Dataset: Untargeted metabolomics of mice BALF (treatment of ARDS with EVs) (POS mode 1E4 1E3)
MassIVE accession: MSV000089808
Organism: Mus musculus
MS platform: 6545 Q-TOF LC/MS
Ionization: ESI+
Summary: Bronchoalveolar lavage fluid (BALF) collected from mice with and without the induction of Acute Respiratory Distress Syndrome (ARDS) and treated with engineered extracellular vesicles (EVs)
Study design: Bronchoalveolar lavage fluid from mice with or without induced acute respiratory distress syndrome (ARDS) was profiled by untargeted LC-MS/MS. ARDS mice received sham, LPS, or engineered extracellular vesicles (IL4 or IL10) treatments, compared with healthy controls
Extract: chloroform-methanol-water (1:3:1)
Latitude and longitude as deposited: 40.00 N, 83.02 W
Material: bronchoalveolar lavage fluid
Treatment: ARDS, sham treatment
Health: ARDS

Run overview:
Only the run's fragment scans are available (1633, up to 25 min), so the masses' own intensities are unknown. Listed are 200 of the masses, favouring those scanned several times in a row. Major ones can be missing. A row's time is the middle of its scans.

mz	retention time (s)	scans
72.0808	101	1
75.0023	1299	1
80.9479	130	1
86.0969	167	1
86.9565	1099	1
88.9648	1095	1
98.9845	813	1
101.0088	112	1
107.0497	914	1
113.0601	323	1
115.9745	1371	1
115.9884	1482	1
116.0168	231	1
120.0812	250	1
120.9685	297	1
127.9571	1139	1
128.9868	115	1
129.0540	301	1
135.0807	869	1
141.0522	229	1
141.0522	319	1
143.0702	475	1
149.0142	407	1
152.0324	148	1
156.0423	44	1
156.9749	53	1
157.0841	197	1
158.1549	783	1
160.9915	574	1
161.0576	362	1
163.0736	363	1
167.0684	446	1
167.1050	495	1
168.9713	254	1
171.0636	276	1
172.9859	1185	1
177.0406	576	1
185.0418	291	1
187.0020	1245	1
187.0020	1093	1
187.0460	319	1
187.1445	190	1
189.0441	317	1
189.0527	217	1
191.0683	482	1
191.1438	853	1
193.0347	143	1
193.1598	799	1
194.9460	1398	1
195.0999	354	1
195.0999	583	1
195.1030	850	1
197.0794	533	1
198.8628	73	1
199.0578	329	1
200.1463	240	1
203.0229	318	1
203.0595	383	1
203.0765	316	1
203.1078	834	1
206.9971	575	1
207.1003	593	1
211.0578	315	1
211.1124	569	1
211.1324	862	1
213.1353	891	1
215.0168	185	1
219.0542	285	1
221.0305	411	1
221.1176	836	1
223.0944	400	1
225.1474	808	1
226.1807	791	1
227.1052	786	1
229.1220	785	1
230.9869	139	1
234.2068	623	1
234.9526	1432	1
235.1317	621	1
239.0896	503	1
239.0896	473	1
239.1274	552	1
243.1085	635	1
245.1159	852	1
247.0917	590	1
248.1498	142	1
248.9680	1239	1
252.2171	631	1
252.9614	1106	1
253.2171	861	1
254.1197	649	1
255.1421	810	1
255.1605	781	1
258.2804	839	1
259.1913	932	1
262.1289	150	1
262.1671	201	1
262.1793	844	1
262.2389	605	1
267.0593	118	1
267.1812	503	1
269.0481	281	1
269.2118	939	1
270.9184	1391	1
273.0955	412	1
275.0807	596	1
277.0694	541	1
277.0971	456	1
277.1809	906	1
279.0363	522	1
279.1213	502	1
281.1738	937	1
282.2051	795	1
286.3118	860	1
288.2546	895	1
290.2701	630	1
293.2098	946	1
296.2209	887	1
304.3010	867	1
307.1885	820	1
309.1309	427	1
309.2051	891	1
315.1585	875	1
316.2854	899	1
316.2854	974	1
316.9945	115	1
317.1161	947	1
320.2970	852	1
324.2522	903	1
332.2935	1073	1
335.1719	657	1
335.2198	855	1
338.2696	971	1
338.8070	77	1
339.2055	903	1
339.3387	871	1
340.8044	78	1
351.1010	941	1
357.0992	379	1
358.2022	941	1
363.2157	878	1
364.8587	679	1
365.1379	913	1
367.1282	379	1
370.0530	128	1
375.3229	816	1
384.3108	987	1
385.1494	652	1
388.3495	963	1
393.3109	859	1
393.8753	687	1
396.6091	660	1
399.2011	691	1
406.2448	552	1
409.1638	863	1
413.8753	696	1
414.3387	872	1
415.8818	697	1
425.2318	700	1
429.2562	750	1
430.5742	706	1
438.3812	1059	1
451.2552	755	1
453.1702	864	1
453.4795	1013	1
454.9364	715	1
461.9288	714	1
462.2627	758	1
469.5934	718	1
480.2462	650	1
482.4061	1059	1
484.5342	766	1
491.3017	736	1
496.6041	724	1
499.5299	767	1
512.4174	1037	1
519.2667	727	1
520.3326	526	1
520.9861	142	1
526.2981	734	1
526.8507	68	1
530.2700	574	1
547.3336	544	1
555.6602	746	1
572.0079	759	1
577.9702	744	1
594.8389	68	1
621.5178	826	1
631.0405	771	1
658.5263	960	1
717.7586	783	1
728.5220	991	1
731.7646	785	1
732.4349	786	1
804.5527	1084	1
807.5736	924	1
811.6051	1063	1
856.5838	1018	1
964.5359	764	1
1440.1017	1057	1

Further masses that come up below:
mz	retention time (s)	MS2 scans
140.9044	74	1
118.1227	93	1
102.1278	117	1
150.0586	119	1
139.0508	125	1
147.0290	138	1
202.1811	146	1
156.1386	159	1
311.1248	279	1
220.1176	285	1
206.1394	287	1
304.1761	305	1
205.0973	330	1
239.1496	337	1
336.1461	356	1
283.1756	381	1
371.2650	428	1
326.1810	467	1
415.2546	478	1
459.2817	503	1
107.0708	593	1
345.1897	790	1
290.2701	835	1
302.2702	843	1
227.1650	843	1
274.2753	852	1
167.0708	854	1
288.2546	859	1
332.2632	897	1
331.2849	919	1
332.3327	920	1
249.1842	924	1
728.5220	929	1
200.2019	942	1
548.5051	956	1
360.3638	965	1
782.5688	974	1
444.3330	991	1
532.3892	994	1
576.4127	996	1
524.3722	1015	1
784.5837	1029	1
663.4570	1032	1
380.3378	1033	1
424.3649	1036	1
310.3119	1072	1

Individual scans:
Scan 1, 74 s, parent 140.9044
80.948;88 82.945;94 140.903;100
[M+Na]+ of CHCl3; best candidate, uncertain: Chloroform, ClC(Cl)Cl. (p = 0.70).
Chance of each structure for CHCl3 [M+Na]+:
- Chloroform, ClC(Cl)Cl: 70%
- none of these: 30%
Peak formulas, by exact mass:
- 82.945 CHCl2+ (ClNa lost)
- 140.903 CHCl3Na+ precursor

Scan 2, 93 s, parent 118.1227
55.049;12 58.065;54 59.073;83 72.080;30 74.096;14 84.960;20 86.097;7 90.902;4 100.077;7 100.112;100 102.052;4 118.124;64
[M+H]+ of C6H15NO, probably N,N-Diethylethanolamine, CCN(CC)CCO. (p = 0.84).
Chance of each structure for C6H15NO [M+H]+:
- N,N-Diethylethanolamine, CCN(CC)CCO: 84%
- none of these: 16%
Peak formulas, by exact mass:
- 58.065 C3H8N+ (C3H8O lost)
- 72.080 C4H10N+ (C2H6O lost)
- 74.096 C4H12N+ (C2H4O lost)
- 86.097 C5H12N+ (CH4O lost)
- 100.112 C6H14N+ (H2O lost)
- 118.124 C6H16NO+ precursor

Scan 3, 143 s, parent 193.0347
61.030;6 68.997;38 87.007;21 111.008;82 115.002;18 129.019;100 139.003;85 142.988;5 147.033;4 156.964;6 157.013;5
Citric acid, C6H8O7, [M+H]+, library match (level 2). SMILES O=C(O)CC(O)(CC(=O)O)C(=O)O Regioisomers cannot be ruled out by MS2.
Peak formulas, by exact mass:
- 68.997 C3HO2+ (C3H8O5 lost)
- 87.007 C3H3O3+ (C3H6O4 lost)
- 111.008 C5H3O3+
- 115.002 C4H3O4+ (C2H6O3 lost)
- 157.013 C6H5O5+ (2 H2O lost)

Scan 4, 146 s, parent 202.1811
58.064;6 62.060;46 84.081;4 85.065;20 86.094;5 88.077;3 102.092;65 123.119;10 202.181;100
Neutral formula C11H23NO2 ([M+H]+); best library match 4-Hydroxy-1-(2-hydroxyethyl)-2,2,6,6-tetramethylpiperidine, SMILES CC1(C)CC(O)CC(C)(C)N1CCO.
Peak formulas, by exact mass:
- 58.064 C3H8N+ (C8H16O2 lost)
- 62.060 C2H8NO+ (C9H16O lost)
- 84.081 C5H10N+ tetrahydropyridinium (piperidine type)
- 85.065 C5H9O+ (C6H15NO lost)
- 88.077 C4H10NO+ (C7H14O lost)
- 102.092 C5H12NO+ (C6H12O lost)
- 202.181 C11H24NO2+ precursor

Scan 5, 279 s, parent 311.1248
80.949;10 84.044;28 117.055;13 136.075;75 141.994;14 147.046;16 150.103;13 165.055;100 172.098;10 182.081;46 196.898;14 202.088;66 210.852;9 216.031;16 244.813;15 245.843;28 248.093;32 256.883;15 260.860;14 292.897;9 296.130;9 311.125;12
Likely Glutamyltyrosine, NC(CCC(=O)NC(Cc1ccc(O)cc1)C(=O)O)C(=O)O or a close isomer (C14H18N2O6, [M+H]+). (p = 0.75).
Chance of each structure for C14H18N2O6 [M+H]+:
- Glutamyltyrosine, NC(CCC(=O)NC(Cc1ccc(O)cc1)C(=O)O)C(=O)O: 43%
- alpha-Glutamyl-Tyrosine, NC(CCC(=O)O)C(=O)NC(Cc1ccc(O)cc1)C(=O)O: 11%
- tyrosylglutamic acid, NC(Cc1ccc(O)cc1)C(=O)NC(CCC(=O)O)C(=O)O: 5%
- none of these: 41%
Peak formulas, by exact mass:
- 84.044 C4H6NO+
- 117.055 C5H9O3+ (C9H10N2O3 lost)
- 136.075 C8H10NO+ (C6H9NO5 lost)
- 165.055 C9H9O3+ (C5H10N2O3 lost)
- 172.098 C8H14NO3+ (C6H5NO3 lost)
- 182.081 C9H12NO3+ (C5H7NO3 lost)
- 248.093 C13H14NO4+ (CH5NO2 lost)
- 311.125 C14H19N2O6+ precursor

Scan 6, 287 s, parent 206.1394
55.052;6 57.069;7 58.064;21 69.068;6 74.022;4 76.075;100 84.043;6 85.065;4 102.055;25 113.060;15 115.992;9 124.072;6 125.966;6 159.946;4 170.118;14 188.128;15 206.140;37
[M+H]+ of C9H19NO4, probably Dexpanthenol, CC(C)(CO)C(O)C(=O)NCCCO. (p = 0.79).
Chance of each structure for C9H19NO4 [M+H]+:
- Dexpanthenol, CC(C)(CO)C(O)C(=O)NCCCO: 79%
- none of these: 21%
Peak formulas, by exact mass:
- 58.064 C3H8N+ (C6H12O4 lost)
- 76.075 C3H10NO+ (C6H10O3 lost)
- 85.065 C5H9O+ (C4H11NO3 lost)
- 102.055 C4H8NO2+ (C5H12O2 lost)
- 113.060 C6H9O2+
- 170.118 C9H16NO2+ (2 H2O lost)
- 188.128 C9H18NO3+ (H2O lost)
- 206.140 C9H20NO4+ precursor

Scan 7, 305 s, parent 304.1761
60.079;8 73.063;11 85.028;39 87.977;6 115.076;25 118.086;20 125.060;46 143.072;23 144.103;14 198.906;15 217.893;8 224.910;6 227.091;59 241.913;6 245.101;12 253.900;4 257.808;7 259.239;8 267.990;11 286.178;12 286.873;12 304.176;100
[M+H]+ of CAR 7:1;O2, C14H25NO6 (rule-based lipid annotation). The places of the oxygens and of any double bond are not determined.
Peak formulas, by exact mass:
- 85.028 C4H5O2+
- 115.076 C6H11O2+ (C8H15NO4 lost)
- 118.086 C5H12NO2+ (C9H14O4 lost)
- 125.060 C7H9O2+ (C7H17NO4 lost)
- 143.072 C10H9N+•
- 144.103 C7H14NO2+ (C7H12O4 lost)
- 227.091 C11H15O5+
- 245.101 C11H17O6+ (C3H9N lost)
- 304.176 C14H26NO6+ precursor

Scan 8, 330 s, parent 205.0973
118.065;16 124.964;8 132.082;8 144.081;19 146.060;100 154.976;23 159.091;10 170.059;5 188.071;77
Neutral formula C11H12N2O2 ([M+H]+); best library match Tryptophan, SMILES NC(Cc1c[nH]c2ccccc12)C(=O)O. Alternative with the same formula: O=C(O)CNCc1c[nH]c2ccccc12.
Peak formulas, by exact mass:
- 118.065 C8H8N+ (C3H5NO2 lost)
- 144.081 C10H10N+ (CH3NO2 lost)
- 146.060 C9H8NO+ (C2H5NO lost)
- 159.091 C10H11N2+ (CH2O2 lost)
- 170.059 C11H8NO+ (H2O + NH3 lost)
- 188.071 C11H10NO2+ (NH3 lost)

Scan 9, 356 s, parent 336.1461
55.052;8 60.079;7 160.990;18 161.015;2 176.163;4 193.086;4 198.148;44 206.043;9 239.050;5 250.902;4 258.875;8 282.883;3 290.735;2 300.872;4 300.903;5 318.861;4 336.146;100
[M+Na]+ of C12H27NO6S; best candidate, uncertain: CCCCOCC(O)C[N+](C)(C)CC(O)CS(=O)(=O)[O-]. A better scan would help confirm this. (p = 0.68).
Chance of each structure for C12H27NO6S [M+Na]+:
- CCCCOCC(O)C[N+](C)(C)CC(O)CS(=O)(=O)[O-]: 68%
- none of these: 32%
Peak formulas, by exact mass:
- 160.990 C5H5O4S+
- 198.148 C11H20NO2+
- 336.146 C12H27NNaO6S+ precursor

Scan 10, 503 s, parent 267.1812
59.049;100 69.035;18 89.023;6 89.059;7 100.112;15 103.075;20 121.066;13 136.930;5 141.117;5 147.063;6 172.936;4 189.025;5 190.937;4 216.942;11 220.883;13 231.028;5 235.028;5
Likely 2,5,8,11,14,17-Hexaoxaoctadecane, COCCOCCOCCOCCOCCOC or a close isomer (C12H26O6, [M+H]+). (p = 0.75).
Chance of each structure for C12H26O6 [M+H]+:
- 2,5,8,11,14,17-Hexaoxaoctadecane, COCCOCCOCCOCCOCCOC: 43%
- none of these: 57%
Peak formulas, by exact mass:
- 59.049 C3H7O+
- 89.023 C3H5O3+
- 89.059 C4H9O2+ (C8H18O4 lost)
- 103.075 C5H11O2+ (C7H16O4 lost)

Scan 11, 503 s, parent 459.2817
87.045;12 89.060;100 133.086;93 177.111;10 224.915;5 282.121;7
[M+H]+ of C20H42O11, probably decaethylene glycol, OCCOCCOCCOCCOCCOCCOCCOCCOCCOCCO. (p = 0.90). Class: Organooxygen compounds.
Chance of each structure for C20H42O11 [M+H]+:
- decaethylene glycol, OCCOCCOCCOCCOCCOCCOCCOCCOCCOCCO: 90%
- none of these: 10%
Peak formulas, by exact mass:
- 87.045 C4H7O2+
- 89.060 C4H9O2+
- 133.086 C6H13O3+

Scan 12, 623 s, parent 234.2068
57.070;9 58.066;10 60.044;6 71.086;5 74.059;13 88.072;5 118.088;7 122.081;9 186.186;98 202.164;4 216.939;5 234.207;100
[M+H]+ of C12H27NO3; best candidate, uncertain: N,N-bis(2-hydroxyethyl)octan-1-amine oxide, CCCCCCCC[N+]([O-])(CCO)CCO. (p = 0.52). Class: Organonitrogen compounds.
Chance of each structure for C12H27NO3 [M+H]+:
- N,N-bis(2-hydroxyethyl)octan-1-amine oxide, CCCCCCCC[N+]([O-])(CCO)CCO: 52%
- CCCCC(CC)C[N+]([O-])(CCO)CCO (in silico): 3%
- none of these: 45%
Peak formulas, by exact mass:
- 57.070 C4H9+ (C8H19NO3 lost)
- 58.066 C3H8N+ (C9H20O3 lost)
- 60.044 C2H6NO+ (C10H22O2 lost)
- 71.086 C5H11+ (C7H17NO3 lost)
- 74.059 C3H8NO+ (C9H20O2 lost)
- 122.081 C4H12NO3+ (C8H16 lost)
- 186.186 C11H24NO+ (CH4O2 lost)
- 234.207 C12H28NO3+ precursor

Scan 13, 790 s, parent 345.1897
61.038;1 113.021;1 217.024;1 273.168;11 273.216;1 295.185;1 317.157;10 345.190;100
[M+Na]+ of C15H30O7; best candidate, uncertain: 2-[2-[2-(2-butoxyethoxy)ethoxy]ethoxy]ethyl ethyl carbonate, CCCCOCCOCCOCCOCCOC(=O)OCC. Another ion of the same compound would help confirm this. (p = 0.63).
Peak formulas, by exact mass:
- 113.021 C3H6NaO3+
- 317.157 C13H26NaO7+ (C2H4 lost)
- 345.190 C15H30NaO7+ precursor

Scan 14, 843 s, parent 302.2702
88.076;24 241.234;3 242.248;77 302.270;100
Tentatively 3-[dodecyl(2-hydroxyethyl)amino]propanoic acid, CCCCCCCCCCCCN(CCO)CCC(=O)O or a related isomer (C17H35NO3, [M+H]+). (p = 0.68).
Peak formulas, by exact mass:
- 88.076 C4H10NO+
- 242.248 C15H32NO+ (C2H4O2 lost)
- 302.270 C17H36NO3+ precursor

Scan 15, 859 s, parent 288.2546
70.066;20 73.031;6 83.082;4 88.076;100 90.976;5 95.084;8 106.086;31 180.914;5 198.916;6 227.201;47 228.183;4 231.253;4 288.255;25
Tentatively Lauryl diethanolamide, CCCCCCCCCCCC(=O)N(CCO)CCO or a related isomer (C16H33NO3, [M+H]+). A better scan would help confirm this. (p = 0.54).
Peak formulas, by exact mass:
- 70.066 C4H8N+
- 88.076 C4H10NO+
- 106.086 C4H12NO2+ (C12H22O lost)
- 227.201 C14H27O2+ (C2H7NO lost)
- 288.255 C16H34NO3+ precursor

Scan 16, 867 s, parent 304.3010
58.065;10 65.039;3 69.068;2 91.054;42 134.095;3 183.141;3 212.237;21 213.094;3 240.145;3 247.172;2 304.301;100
[M]+ of C21H38N: Benzododecinium, CCCCCCCCCCCC[N+](C)(C)Cc1ccccc1, or an isomer much like it. (p = 0.93). Class: Benzene and substituted derivatives.
Peak formulas, by exact mass:
- 58.065 C3H8N+
- 65.039 C5H5+
- 91.054 C7H7+
- 212.237 C14H30N+ (C7H8 lost)
- 304.301 C21H38N+ precursor

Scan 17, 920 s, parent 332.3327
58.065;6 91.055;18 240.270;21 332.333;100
Likely Benzyl-dimethyl-tetradecylammonium, CCCCCCCCCCCCCC[N+](C)(C)Cc1ccccc1 or a close isomer (C23H42N, [M]+). (p = 0.71).
Peak formulas, by exact mass:
- 58.065 C3H8N+
- 91.055 C7H7+
- 240.270 C16H34N+ (C7H8 lost)
- 332.333 C23H42N+ precursor

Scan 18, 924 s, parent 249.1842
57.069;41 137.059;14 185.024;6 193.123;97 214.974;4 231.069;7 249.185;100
[M+H]+ of C16H24O2, probably 3',5'-Bis(tert-butyl)-4'-hydroxyacetophenone, CC(=O)c1cc(C(C)(C)C)c(O)c(C(C)(C)C)c1. (p = 0.75).
Chance of each structure for C16H24O2 [M+H]+:
- 3',5'-Bis(tert-butyl)-4'-hydroxyacetophenone, CC(=O)c1cc(C(C)(C)C)c(O)c(C(C)(C)C)c1: 75%
- 1-(3,5-ditert-butyl-2-hydroxyphenyl)ethanone, CC(=O)c1cc(C(C)(C)C)cc(C(C)(C)C)c1O: 3%
- 7-tert-butyl-2,2,8-trimethyl-3,4-dihydrochromen-6-ol, Cc1c2c(cc(O)c1C(C)(C)C)CCC(C)(C)O2: 3%
- none of these: 19%
Peak formulas, by exact mass:
- 57.069 C4H9+ (C12H16O2 lost)
- 137.059 C8H9O2+ (C8H16 lost)
- 193.123 C12H17O2+ (C4H8 lost)
- 249.185 C16H25O2+ precursor

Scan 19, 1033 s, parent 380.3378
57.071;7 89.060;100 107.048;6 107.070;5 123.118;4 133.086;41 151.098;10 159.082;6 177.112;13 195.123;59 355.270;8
Tentatively 3,6,9,12-Tetraoxatetracosan-1-ol, CCCCCCCCCCCCOCCOCCOCCOCCO or a related isomer (C20H42O5, [M+NH4]+). (p = 0.67). Class: Organooxygen compounds.
Peak formulas, by exact mass:
- 57.071 C4H9+
- 107.070 C4H11O3+
- 195.123 C8H19O5+ (C12H27N lost)

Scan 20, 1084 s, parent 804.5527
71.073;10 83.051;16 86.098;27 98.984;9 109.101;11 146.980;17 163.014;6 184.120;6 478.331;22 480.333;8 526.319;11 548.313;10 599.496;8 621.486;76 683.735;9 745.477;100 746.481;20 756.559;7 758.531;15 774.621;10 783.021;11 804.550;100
Probably PC 36:4, C44H80NO8P, as [M+Na]+. (p = 0.82).
Peak formulas, by exact mass:
- 109.101 C8H13+
- 163.014 C3H9NaO4P+
- 548.313 C28H48NNaO6P+
- 745.477 C41H71NaO8P+ (C3H9N lost)
- 756.559 C42H79NO8P+ (C2HNa lost)
- 804.550 C44H80NNaO8P+ precursor

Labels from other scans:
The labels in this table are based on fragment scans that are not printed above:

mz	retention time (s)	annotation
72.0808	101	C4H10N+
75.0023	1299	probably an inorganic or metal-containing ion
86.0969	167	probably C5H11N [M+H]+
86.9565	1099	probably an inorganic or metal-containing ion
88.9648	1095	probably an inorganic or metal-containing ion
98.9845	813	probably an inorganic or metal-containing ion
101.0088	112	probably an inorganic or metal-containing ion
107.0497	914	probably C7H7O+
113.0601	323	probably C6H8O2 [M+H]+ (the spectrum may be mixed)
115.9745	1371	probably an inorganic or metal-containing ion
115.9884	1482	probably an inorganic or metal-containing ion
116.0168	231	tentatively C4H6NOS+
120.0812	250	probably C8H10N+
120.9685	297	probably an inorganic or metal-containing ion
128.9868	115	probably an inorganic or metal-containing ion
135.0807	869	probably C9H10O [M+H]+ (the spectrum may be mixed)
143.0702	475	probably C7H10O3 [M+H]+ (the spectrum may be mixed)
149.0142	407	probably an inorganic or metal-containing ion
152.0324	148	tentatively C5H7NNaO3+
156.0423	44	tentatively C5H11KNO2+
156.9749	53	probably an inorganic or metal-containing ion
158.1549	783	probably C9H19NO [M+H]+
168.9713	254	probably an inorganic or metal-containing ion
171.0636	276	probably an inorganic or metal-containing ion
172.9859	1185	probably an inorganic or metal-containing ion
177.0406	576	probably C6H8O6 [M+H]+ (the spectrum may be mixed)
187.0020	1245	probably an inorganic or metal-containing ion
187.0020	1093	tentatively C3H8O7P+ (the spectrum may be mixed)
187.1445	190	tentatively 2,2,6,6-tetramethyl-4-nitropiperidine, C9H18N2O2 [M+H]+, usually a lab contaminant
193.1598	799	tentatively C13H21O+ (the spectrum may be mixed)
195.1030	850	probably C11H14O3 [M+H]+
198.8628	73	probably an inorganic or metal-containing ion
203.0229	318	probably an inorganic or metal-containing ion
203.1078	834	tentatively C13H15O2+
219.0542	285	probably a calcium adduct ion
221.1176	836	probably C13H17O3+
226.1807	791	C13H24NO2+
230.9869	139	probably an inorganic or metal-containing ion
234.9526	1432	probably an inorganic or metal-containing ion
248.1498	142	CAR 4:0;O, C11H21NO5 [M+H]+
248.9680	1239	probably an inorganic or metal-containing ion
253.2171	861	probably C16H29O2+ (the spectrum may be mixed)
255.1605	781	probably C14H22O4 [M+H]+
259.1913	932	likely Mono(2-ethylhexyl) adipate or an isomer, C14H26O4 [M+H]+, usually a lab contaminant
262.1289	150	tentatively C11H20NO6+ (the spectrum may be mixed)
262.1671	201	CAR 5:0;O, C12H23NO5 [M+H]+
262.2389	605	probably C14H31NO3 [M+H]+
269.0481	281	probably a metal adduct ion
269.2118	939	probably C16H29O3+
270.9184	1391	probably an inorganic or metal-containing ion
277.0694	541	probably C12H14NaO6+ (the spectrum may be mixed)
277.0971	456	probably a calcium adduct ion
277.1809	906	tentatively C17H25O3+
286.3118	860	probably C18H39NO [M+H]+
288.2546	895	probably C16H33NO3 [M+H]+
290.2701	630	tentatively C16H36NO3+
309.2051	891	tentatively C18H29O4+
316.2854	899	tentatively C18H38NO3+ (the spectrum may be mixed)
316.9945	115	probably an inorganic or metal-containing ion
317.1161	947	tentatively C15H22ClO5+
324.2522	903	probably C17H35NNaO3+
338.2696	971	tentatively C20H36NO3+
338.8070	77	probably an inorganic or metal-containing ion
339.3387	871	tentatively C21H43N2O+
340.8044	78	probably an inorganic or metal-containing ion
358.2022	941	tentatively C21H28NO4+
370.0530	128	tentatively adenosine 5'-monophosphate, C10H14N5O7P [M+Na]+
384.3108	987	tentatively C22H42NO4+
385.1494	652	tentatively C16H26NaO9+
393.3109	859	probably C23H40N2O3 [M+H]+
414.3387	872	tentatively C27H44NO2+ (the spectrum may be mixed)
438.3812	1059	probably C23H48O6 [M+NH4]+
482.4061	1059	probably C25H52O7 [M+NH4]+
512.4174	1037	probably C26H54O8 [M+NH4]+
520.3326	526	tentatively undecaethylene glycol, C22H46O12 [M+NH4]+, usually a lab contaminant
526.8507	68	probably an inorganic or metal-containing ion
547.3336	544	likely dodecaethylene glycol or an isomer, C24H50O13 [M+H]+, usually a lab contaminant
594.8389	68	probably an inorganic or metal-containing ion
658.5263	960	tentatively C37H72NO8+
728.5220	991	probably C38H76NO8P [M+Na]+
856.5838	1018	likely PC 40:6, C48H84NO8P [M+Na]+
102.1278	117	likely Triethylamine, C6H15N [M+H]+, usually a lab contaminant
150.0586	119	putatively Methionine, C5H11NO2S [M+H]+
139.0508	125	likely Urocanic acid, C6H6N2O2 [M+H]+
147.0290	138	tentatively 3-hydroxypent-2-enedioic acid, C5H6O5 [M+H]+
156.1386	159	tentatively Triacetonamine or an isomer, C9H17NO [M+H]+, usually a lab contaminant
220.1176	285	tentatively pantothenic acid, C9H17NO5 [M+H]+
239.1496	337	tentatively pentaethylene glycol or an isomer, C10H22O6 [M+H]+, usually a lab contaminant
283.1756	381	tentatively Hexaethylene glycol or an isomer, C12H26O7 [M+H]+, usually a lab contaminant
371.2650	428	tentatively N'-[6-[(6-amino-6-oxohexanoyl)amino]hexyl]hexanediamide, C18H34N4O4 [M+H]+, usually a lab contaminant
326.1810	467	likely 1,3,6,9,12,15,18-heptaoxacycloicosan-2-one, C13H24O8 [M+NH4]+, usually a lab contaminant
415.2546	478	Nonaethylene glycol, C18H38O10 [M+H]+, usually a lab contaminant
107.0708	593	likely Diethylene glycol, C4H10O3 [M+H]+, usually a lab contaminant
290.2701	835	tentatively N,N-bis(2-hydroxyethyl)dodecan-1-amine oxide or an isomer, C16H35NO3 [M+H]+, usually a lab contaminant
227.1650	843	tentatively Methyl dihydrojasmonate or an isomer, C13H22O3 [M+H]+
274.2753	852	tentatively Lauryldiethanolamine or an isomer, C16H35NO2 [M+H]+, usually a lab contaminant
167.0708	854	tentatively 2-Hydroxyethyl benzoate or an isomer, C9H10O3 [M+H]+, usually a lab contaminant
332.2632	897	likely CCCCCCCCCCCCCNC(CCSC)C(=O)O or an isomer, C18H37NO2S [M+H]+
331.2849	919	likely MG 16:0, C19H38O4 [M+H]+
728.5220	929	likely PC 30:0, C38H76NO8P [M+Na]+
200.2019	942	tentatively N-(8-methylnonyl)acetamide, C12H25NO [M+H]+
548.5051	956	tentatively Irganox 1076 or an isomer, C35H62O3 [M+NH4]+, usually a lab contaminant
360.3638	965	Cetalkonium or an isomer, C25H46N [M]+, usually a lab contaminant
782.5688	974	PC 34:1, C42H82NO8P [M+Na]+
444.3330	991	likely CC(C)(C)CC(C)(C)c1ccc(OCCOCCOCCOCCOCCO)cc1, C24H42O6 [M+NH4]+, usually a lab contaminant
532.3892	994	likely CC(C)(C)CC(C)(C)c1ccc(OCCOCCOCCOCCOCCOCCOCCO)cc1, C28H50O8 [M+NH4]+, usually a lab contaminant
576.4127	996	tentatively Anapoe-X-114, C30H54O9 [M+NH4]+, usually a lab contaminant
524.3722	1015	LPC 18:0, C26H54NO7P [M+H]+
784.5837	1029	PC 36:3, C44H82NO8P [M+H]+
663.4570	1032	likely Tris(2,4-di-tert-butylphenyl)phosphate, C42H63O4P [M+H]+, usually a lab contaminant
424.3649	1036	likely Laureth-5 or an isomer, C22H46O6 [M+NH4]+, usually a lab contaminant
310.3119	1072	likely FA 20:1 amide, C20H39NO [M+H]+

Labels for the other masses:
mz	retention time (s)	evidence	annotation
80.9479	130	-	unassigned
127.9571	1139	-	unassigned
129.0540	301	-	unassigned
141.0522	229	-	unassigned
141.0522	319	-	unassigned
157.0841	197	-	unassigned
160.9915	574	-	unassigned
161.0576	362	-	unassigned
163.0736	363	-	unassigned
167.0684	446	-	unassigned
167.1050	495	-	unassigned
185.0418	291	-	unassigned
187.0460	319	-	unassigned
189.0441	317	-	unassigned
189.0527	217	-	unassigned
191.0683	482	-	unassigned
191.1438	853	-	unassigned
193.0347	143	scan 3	putatively Citric acid, C6H8O7 [M+H]+
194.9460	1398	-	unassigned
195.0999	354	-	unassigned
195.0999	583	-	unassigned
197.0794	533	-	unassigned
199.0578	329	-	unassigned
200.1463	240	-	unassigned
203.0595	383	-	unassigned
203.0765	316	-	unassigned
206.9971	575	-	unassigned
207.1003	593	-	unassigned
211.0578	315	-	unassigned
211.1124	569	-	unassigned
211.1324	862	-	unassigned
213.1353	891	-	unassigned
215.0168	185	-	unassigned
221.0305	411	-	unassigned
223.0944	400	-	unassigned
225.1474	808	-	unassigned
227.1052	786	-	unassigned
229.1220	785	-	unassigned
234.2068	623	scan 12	tentatively N,N-bis(2-hydroxyethyl)octan-1-amine oxide, C12H27NO3 [M+H]+, usually a lab contaminant
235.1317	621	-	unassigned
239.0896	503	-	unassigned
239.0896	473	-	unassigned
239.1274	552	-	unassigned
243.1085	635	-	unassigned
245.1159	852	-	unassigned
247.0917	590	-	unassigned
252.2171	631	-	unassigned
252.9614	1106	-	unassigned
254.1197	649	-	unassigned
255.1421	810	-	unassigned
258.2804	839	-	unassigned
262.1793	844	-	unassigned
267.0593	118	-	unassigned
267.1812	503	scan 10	likely 2,5,8,11,14,17-Hexaoxaoctadecane or an isomer, C12H26O6 [M+H]+, usually a lab contaminant
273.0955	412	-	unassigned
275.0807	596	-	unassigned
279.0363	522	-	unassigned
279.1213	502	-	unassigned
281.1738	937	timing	probably [M+Na]+ of the molecule that gives 259.1913 (likely Mono(2-ethylhexyl) adipate or an isomer), usually a lab contaminant
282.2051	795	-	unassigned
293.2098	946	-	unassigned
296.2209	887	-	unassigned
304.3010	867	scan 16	Benzododecinium or an isomer, C21H38N [M]+, usually a lab contaminant
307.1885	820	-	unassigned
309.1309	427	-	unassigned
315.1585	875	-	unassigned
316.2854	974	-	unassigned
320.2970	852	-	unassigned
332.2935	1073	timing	probably [M+Na]+ of the molecule that gives 310.3119 (likely FA 20:1 amide)
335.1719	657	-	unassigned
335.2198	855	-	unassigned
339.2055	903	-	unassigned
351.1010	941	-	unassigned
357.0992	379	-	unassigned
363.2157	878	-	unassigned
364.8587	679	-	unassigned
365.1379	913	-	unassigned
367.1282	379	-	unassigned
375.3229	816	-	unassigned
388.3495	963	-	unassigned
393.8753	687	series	likely an ethoxylated polymer, one of a series with steps of C2H4O
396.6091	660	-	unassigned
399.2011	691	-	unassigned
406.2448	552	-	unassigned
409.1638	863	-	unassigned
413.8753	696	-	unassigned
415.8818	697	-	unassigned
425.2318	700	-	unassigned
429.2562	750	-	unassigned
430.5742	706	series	likely an ethoxylated polymer, one of a series with steps of C2H4O
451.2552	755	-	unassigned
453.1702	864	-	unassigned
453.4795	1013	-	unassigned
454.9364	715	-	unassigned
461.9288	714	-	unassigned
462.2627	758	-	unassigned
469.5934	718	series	likely an ethoxylated polymer, one of a series with steps of C2H4O
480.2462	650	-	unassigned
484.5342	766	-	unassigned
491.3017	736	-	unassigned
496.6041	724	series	likely an ethoxylated polymer, one of a series with steps of C2H4O
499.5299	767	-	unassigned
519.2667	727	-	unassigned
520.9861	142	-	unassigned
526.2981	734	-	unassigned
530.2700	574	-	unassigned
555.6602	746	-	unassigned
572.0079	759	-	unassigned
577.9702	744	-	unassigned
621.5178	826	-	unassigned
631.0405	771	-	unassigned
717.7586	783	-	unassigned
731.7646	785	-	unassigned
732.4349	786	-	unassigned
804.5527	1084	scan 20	likely PC 36:4, C44H80NO8P [M+Na]+
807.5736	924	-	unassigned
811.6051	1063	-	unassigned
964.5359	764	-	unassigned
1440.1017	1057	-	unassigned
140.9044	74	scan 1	tentatively Chloroform, CHCl3 [M+Na]+, usually a lab contaminant
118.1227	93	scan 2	likely N,N-Diethylethanolamine, C6H15NO [M+H]+, usually a lab contaminant
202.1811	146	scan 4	putatively 4-Hydroxy-1-(2-hydroxyethyl)-2,2,6,6-tetramethylpiperidine, C11H23NO2 [M+H]+, usually a lab contaminant
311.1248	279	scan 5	likely Glutamyltyrosine or an isomer, C14H18N2O6 [M+H]+
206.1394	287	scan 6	likely Dexpanthenol, C9H19NO4 [M+H]+
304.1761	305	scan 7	CAR 7:1;O2, C14H25NO6 [M+H]+
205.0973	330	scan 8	putatively Tryptophan or an isomer, C11H12N2O2 [M+H]+
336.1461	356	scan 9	tentatively CCCCOCC(O)C[N+](C)(C)CC(O)CS(=O)(=O)[O-], C12H27NO6S [M+Na]+
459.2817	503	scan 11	likely decaethylene glycol, C20H42O11 [M+H]+, usually a lab contaminant
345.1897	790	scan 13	tentatively 2-[2-[2-(2-butoxyethoxy)ethoxy]ethoxy]ethyl ethyl carbonate, C15H30O7 [M+Na]+, usually a lab contaminant
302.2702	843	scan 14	tentatively 3-[dodecyl(2-hydroxyethyl)amino]propanoic acid or an isomer, C17H35NO3 [M+H]+, usually a lab contaminant
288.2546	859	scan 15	tentatively Lauryl diethanolamide or an isomer, C16H33NO3 [M+H]+, usually a lab contaminant
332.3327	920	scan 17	likely Benzyl-dimethyl-tetradecylammonium or an isomer, C23H42N [M]+, usually a lab contaminant
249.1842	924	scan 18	likely 3',5'-Bis(tert-butyl)-4'-hydroxyacetophenone, C16H24O2 [M+H]+, usually a lab contaminant
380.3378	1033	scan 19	tentatively 3,6,9,12-Tetraoxatetracosan-1-ol or an isomer, C20H42O5 [M+NH4]+, usually a lab contaminant

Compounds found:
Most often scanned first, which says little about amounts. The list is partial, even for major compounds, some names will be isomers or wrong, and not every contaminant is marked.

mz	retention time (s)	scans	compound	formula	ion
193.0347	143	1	putatively Citric acid	C6H8O7	[M+H]+
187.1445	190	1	tentatively 2,2,6,6-tetramethyl-4-nitropiperidine, usually a lab contaminant	C9H18N2O2	[M+H]+
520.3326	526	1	tentatively undecaethylene glycol, usually a lab contaminant	C22H46O12	[M+NH4]+
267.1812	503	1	likely 2,5,8,11,14,17-Hexaoxaoctadecane or an isomer, usually a lab contaminant	C12H26O6	[M+H]+
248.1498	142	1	CAR 4:0;O	C11H21NO5	[M+H]+
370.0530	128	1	tentatively adenosine 5'-monophosphate	C10H14N5O7P	[M+Na]+
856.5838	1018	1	likely PC 40:6	C48H84NO8P	[M+Na]+
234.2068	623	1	tentatively N,N-bis(2-hydroxyethyl)octan-1-amine oxide, usually a lab contaminant	C12H27NO3	[M+H]+
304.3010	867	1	Benzododecinium or an isomer, usually a lab contaminant	C21H38N	[M]+
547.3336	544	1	likely dodecaethylene glycol or an isomer, usually a lab contaminant	C24H50O13	[M+H]+
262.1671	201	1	CAR 5:0;O	C12H23NO5	[M+H]+
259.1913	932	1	likely Mono(2-ethylhexyl) adipate or an isomer, usually a lab contaminant	C14H26O4	[M+H]+
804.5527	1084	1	likely PC 36:4	C44H80NO8P	[M+Na]+
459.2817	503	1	likely decaethylene glycol, usually a lab contaminant	C20H42O11	[M+H]+
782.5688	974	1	PC 34:1	C42H82NO8P	[M+Na]+
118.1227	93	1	likely N,N-Diethylethanolamine, usually a lab contaminant	C6H15NO	[M+H]+
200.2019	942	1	tentatively N-(8-methylnonyl)acetamide	C12H25NO	[M+H]+
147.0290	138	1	tentatively 3-hydroxypent-2-enedioic acid	C5H6O5	[M+H]+
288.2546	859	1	tentatively Lauryl diethanolamide or an isomer, usually a lab contaminant	C16H33NO3	[M+H]+
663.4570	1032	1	likely Tris(2,4-di-tert-butylphenyl)phosphate, usually a lab contaminant	C42H63O4P	[M+H]+
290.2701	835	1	tentatively N,N-bis(2-hydroxyethyl)dodecan-1-amine oxide or an isomer, usually a lab contaminant	C16H35NO3	[M+H]+
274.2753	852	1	tentatively Lauryldiethanolamine or an isomer, usually a lab contaminant	C16H35NO2	[M+H]+
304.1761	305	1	CAR 7:1;O2	C14H25NO6	[M+H]+
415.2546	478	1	Nonaethylene glycol, usually a lab contaminant	C18H38O10	[M+H]+
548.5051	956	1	tentatively Irganox 1076 or an isomer, usually a lab contaminant	C35H62O3	[M+NH4]+
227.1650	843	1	tentatively Methyl dihydrojasmonate or an isomer	C13H22O3	[M+H]+
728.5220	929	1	likely PC 30:0	C38H76NO8P	[M+Na]+
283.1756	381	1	tentatively Hexaethylene glycol or an isomer, usually a lab contaminant	C12H26O7	[M+H]+
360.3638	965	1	Cetalkonium or an isomer, usually a lab contaminant	C25H46N	[M]+
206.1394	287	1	likely Dexpanthenol	C9H19NO4	[M+H]+
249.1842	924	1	likely 3',5'-Bis(tert-butyl)-4'-hydroxyacetophenone, usually a lab contaminant	C16H24O2	[M+H]+
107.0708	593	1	likely Diethylene glycol, usually a lab contaminant	C4H10O3	[M+H]+
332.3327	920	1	likely Benzyl-dimethyl-tetradecylammonium or an isomer, usually a lab contaminant	C23H42N	[M]+
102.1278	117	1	likely Triethylamine, usually a lab contaminant	C6H15N	[M+H]+
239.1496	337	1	tentatively pentaethylene glycol or an isomer, usually a lab contaminant	C10H22O6	[M+H]+
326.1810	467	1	likely 1,3,6,9,12,15,18-heptaoxacycloicosan-2-one, usually a lab contaminant	C13H24O8	[M+NH4]+
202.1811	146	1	putatively 4-Hydroxy-1-(2-hydroxyethyl)-2,2,6,6-tetramethylpiperidine, usually a lab contaminant	C11H23NO2	[M+H]+
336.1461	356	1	tentatively CCCCOCC(O)C[N+](C)(C)CC(O)CS(=O)(=O)[O-]	C12H27NO6S	[M+Na]+
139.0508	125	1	likely Urocanic acid	C6H6N2O2	[M+H]+
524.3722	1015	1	LPC 18:0	C26H54NO7P	[M+H]+
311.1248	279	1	likely Glutamyltyrosine or an isomer	C14H18N2O6	[M+H]+
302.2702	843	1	tentatively 3-[dodecyl(2-hydroxyethyl)amino]propanoic acid or an isomer, usually a lab contaminant	C17H35NO3	[M+H]+
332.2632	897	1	likely CCCCCCCCCCCCCNC(CCSC)C(=O)O or an isomer	C18H37NO2S	[M+H]+
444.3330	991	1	likely CC(C)(C)CC(C)(C)c1ccc(OCCOCCOCCOCCOCCO)cc1, usually a lab contaminant	C24H42O6	[M+NH4]+
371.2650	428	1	tentatively N'-[6-[(6-amino-6-oxohexanoyl)amino]hexyl]hexanediamide, usually a lab contaminant	C18H34N4O4	[M+H]+
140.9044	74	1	tentatively Chloroform, usually a lab contaminant	CHCl3	[M+Na]+
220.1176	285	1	tentatively pantothenic acid	C9H17NO5	[M+H]+
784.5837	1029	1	PC 36:3	C44H82NO8P	[M+H]+
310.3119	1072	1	likely FA 20:1 amide	C20H39NO	[M+H]+
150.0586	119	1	putatively Methionine	C5H11NO2S	[M+H]+
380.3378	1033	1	tentatively 3,6,9,12-Tetraoxatetracosan-1-ol or an isomer, usually a lab contaminant	C20H42O5	[M+NH4]+
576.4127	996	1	tentatively Anapoe-X-114, usually a lab contaminant	C30H54O9	[M+NH4]+
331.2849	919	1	likely MG 16:0	C19H38O4	[M+H]+
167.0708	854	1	tentatively 2-Hydroxyethyl benzoate or an isomer, usually a lab contaminant	C9H10O3	[M+H]+
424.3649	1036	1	likely Laureth-5 or an isomer, usually a lab contaminant	C22H46O6	[M+NH4]+
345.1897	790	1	tentatively 2-[2-[2-(2-butoxyethoxy)ethoxy]ethoxy]ethyl ethyl carbonate, usually a lab contaminant	C15H30O7	[M+Na]+
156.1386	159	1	tentatively Triacetonamine or an isomer, usually a lab contaminant	C9H17NO	[M+H]+
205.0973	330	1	putatively Tryptophan or an isomer	C11H12N2O2	[M+H]+
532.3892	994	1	likely CC(C)(C)CC(C)(C)c1ccc(OCCOCCOCCOCCOCCOCCOCCO)cc1, usually a lab contaminant	C28H50O8	[M+NH4]+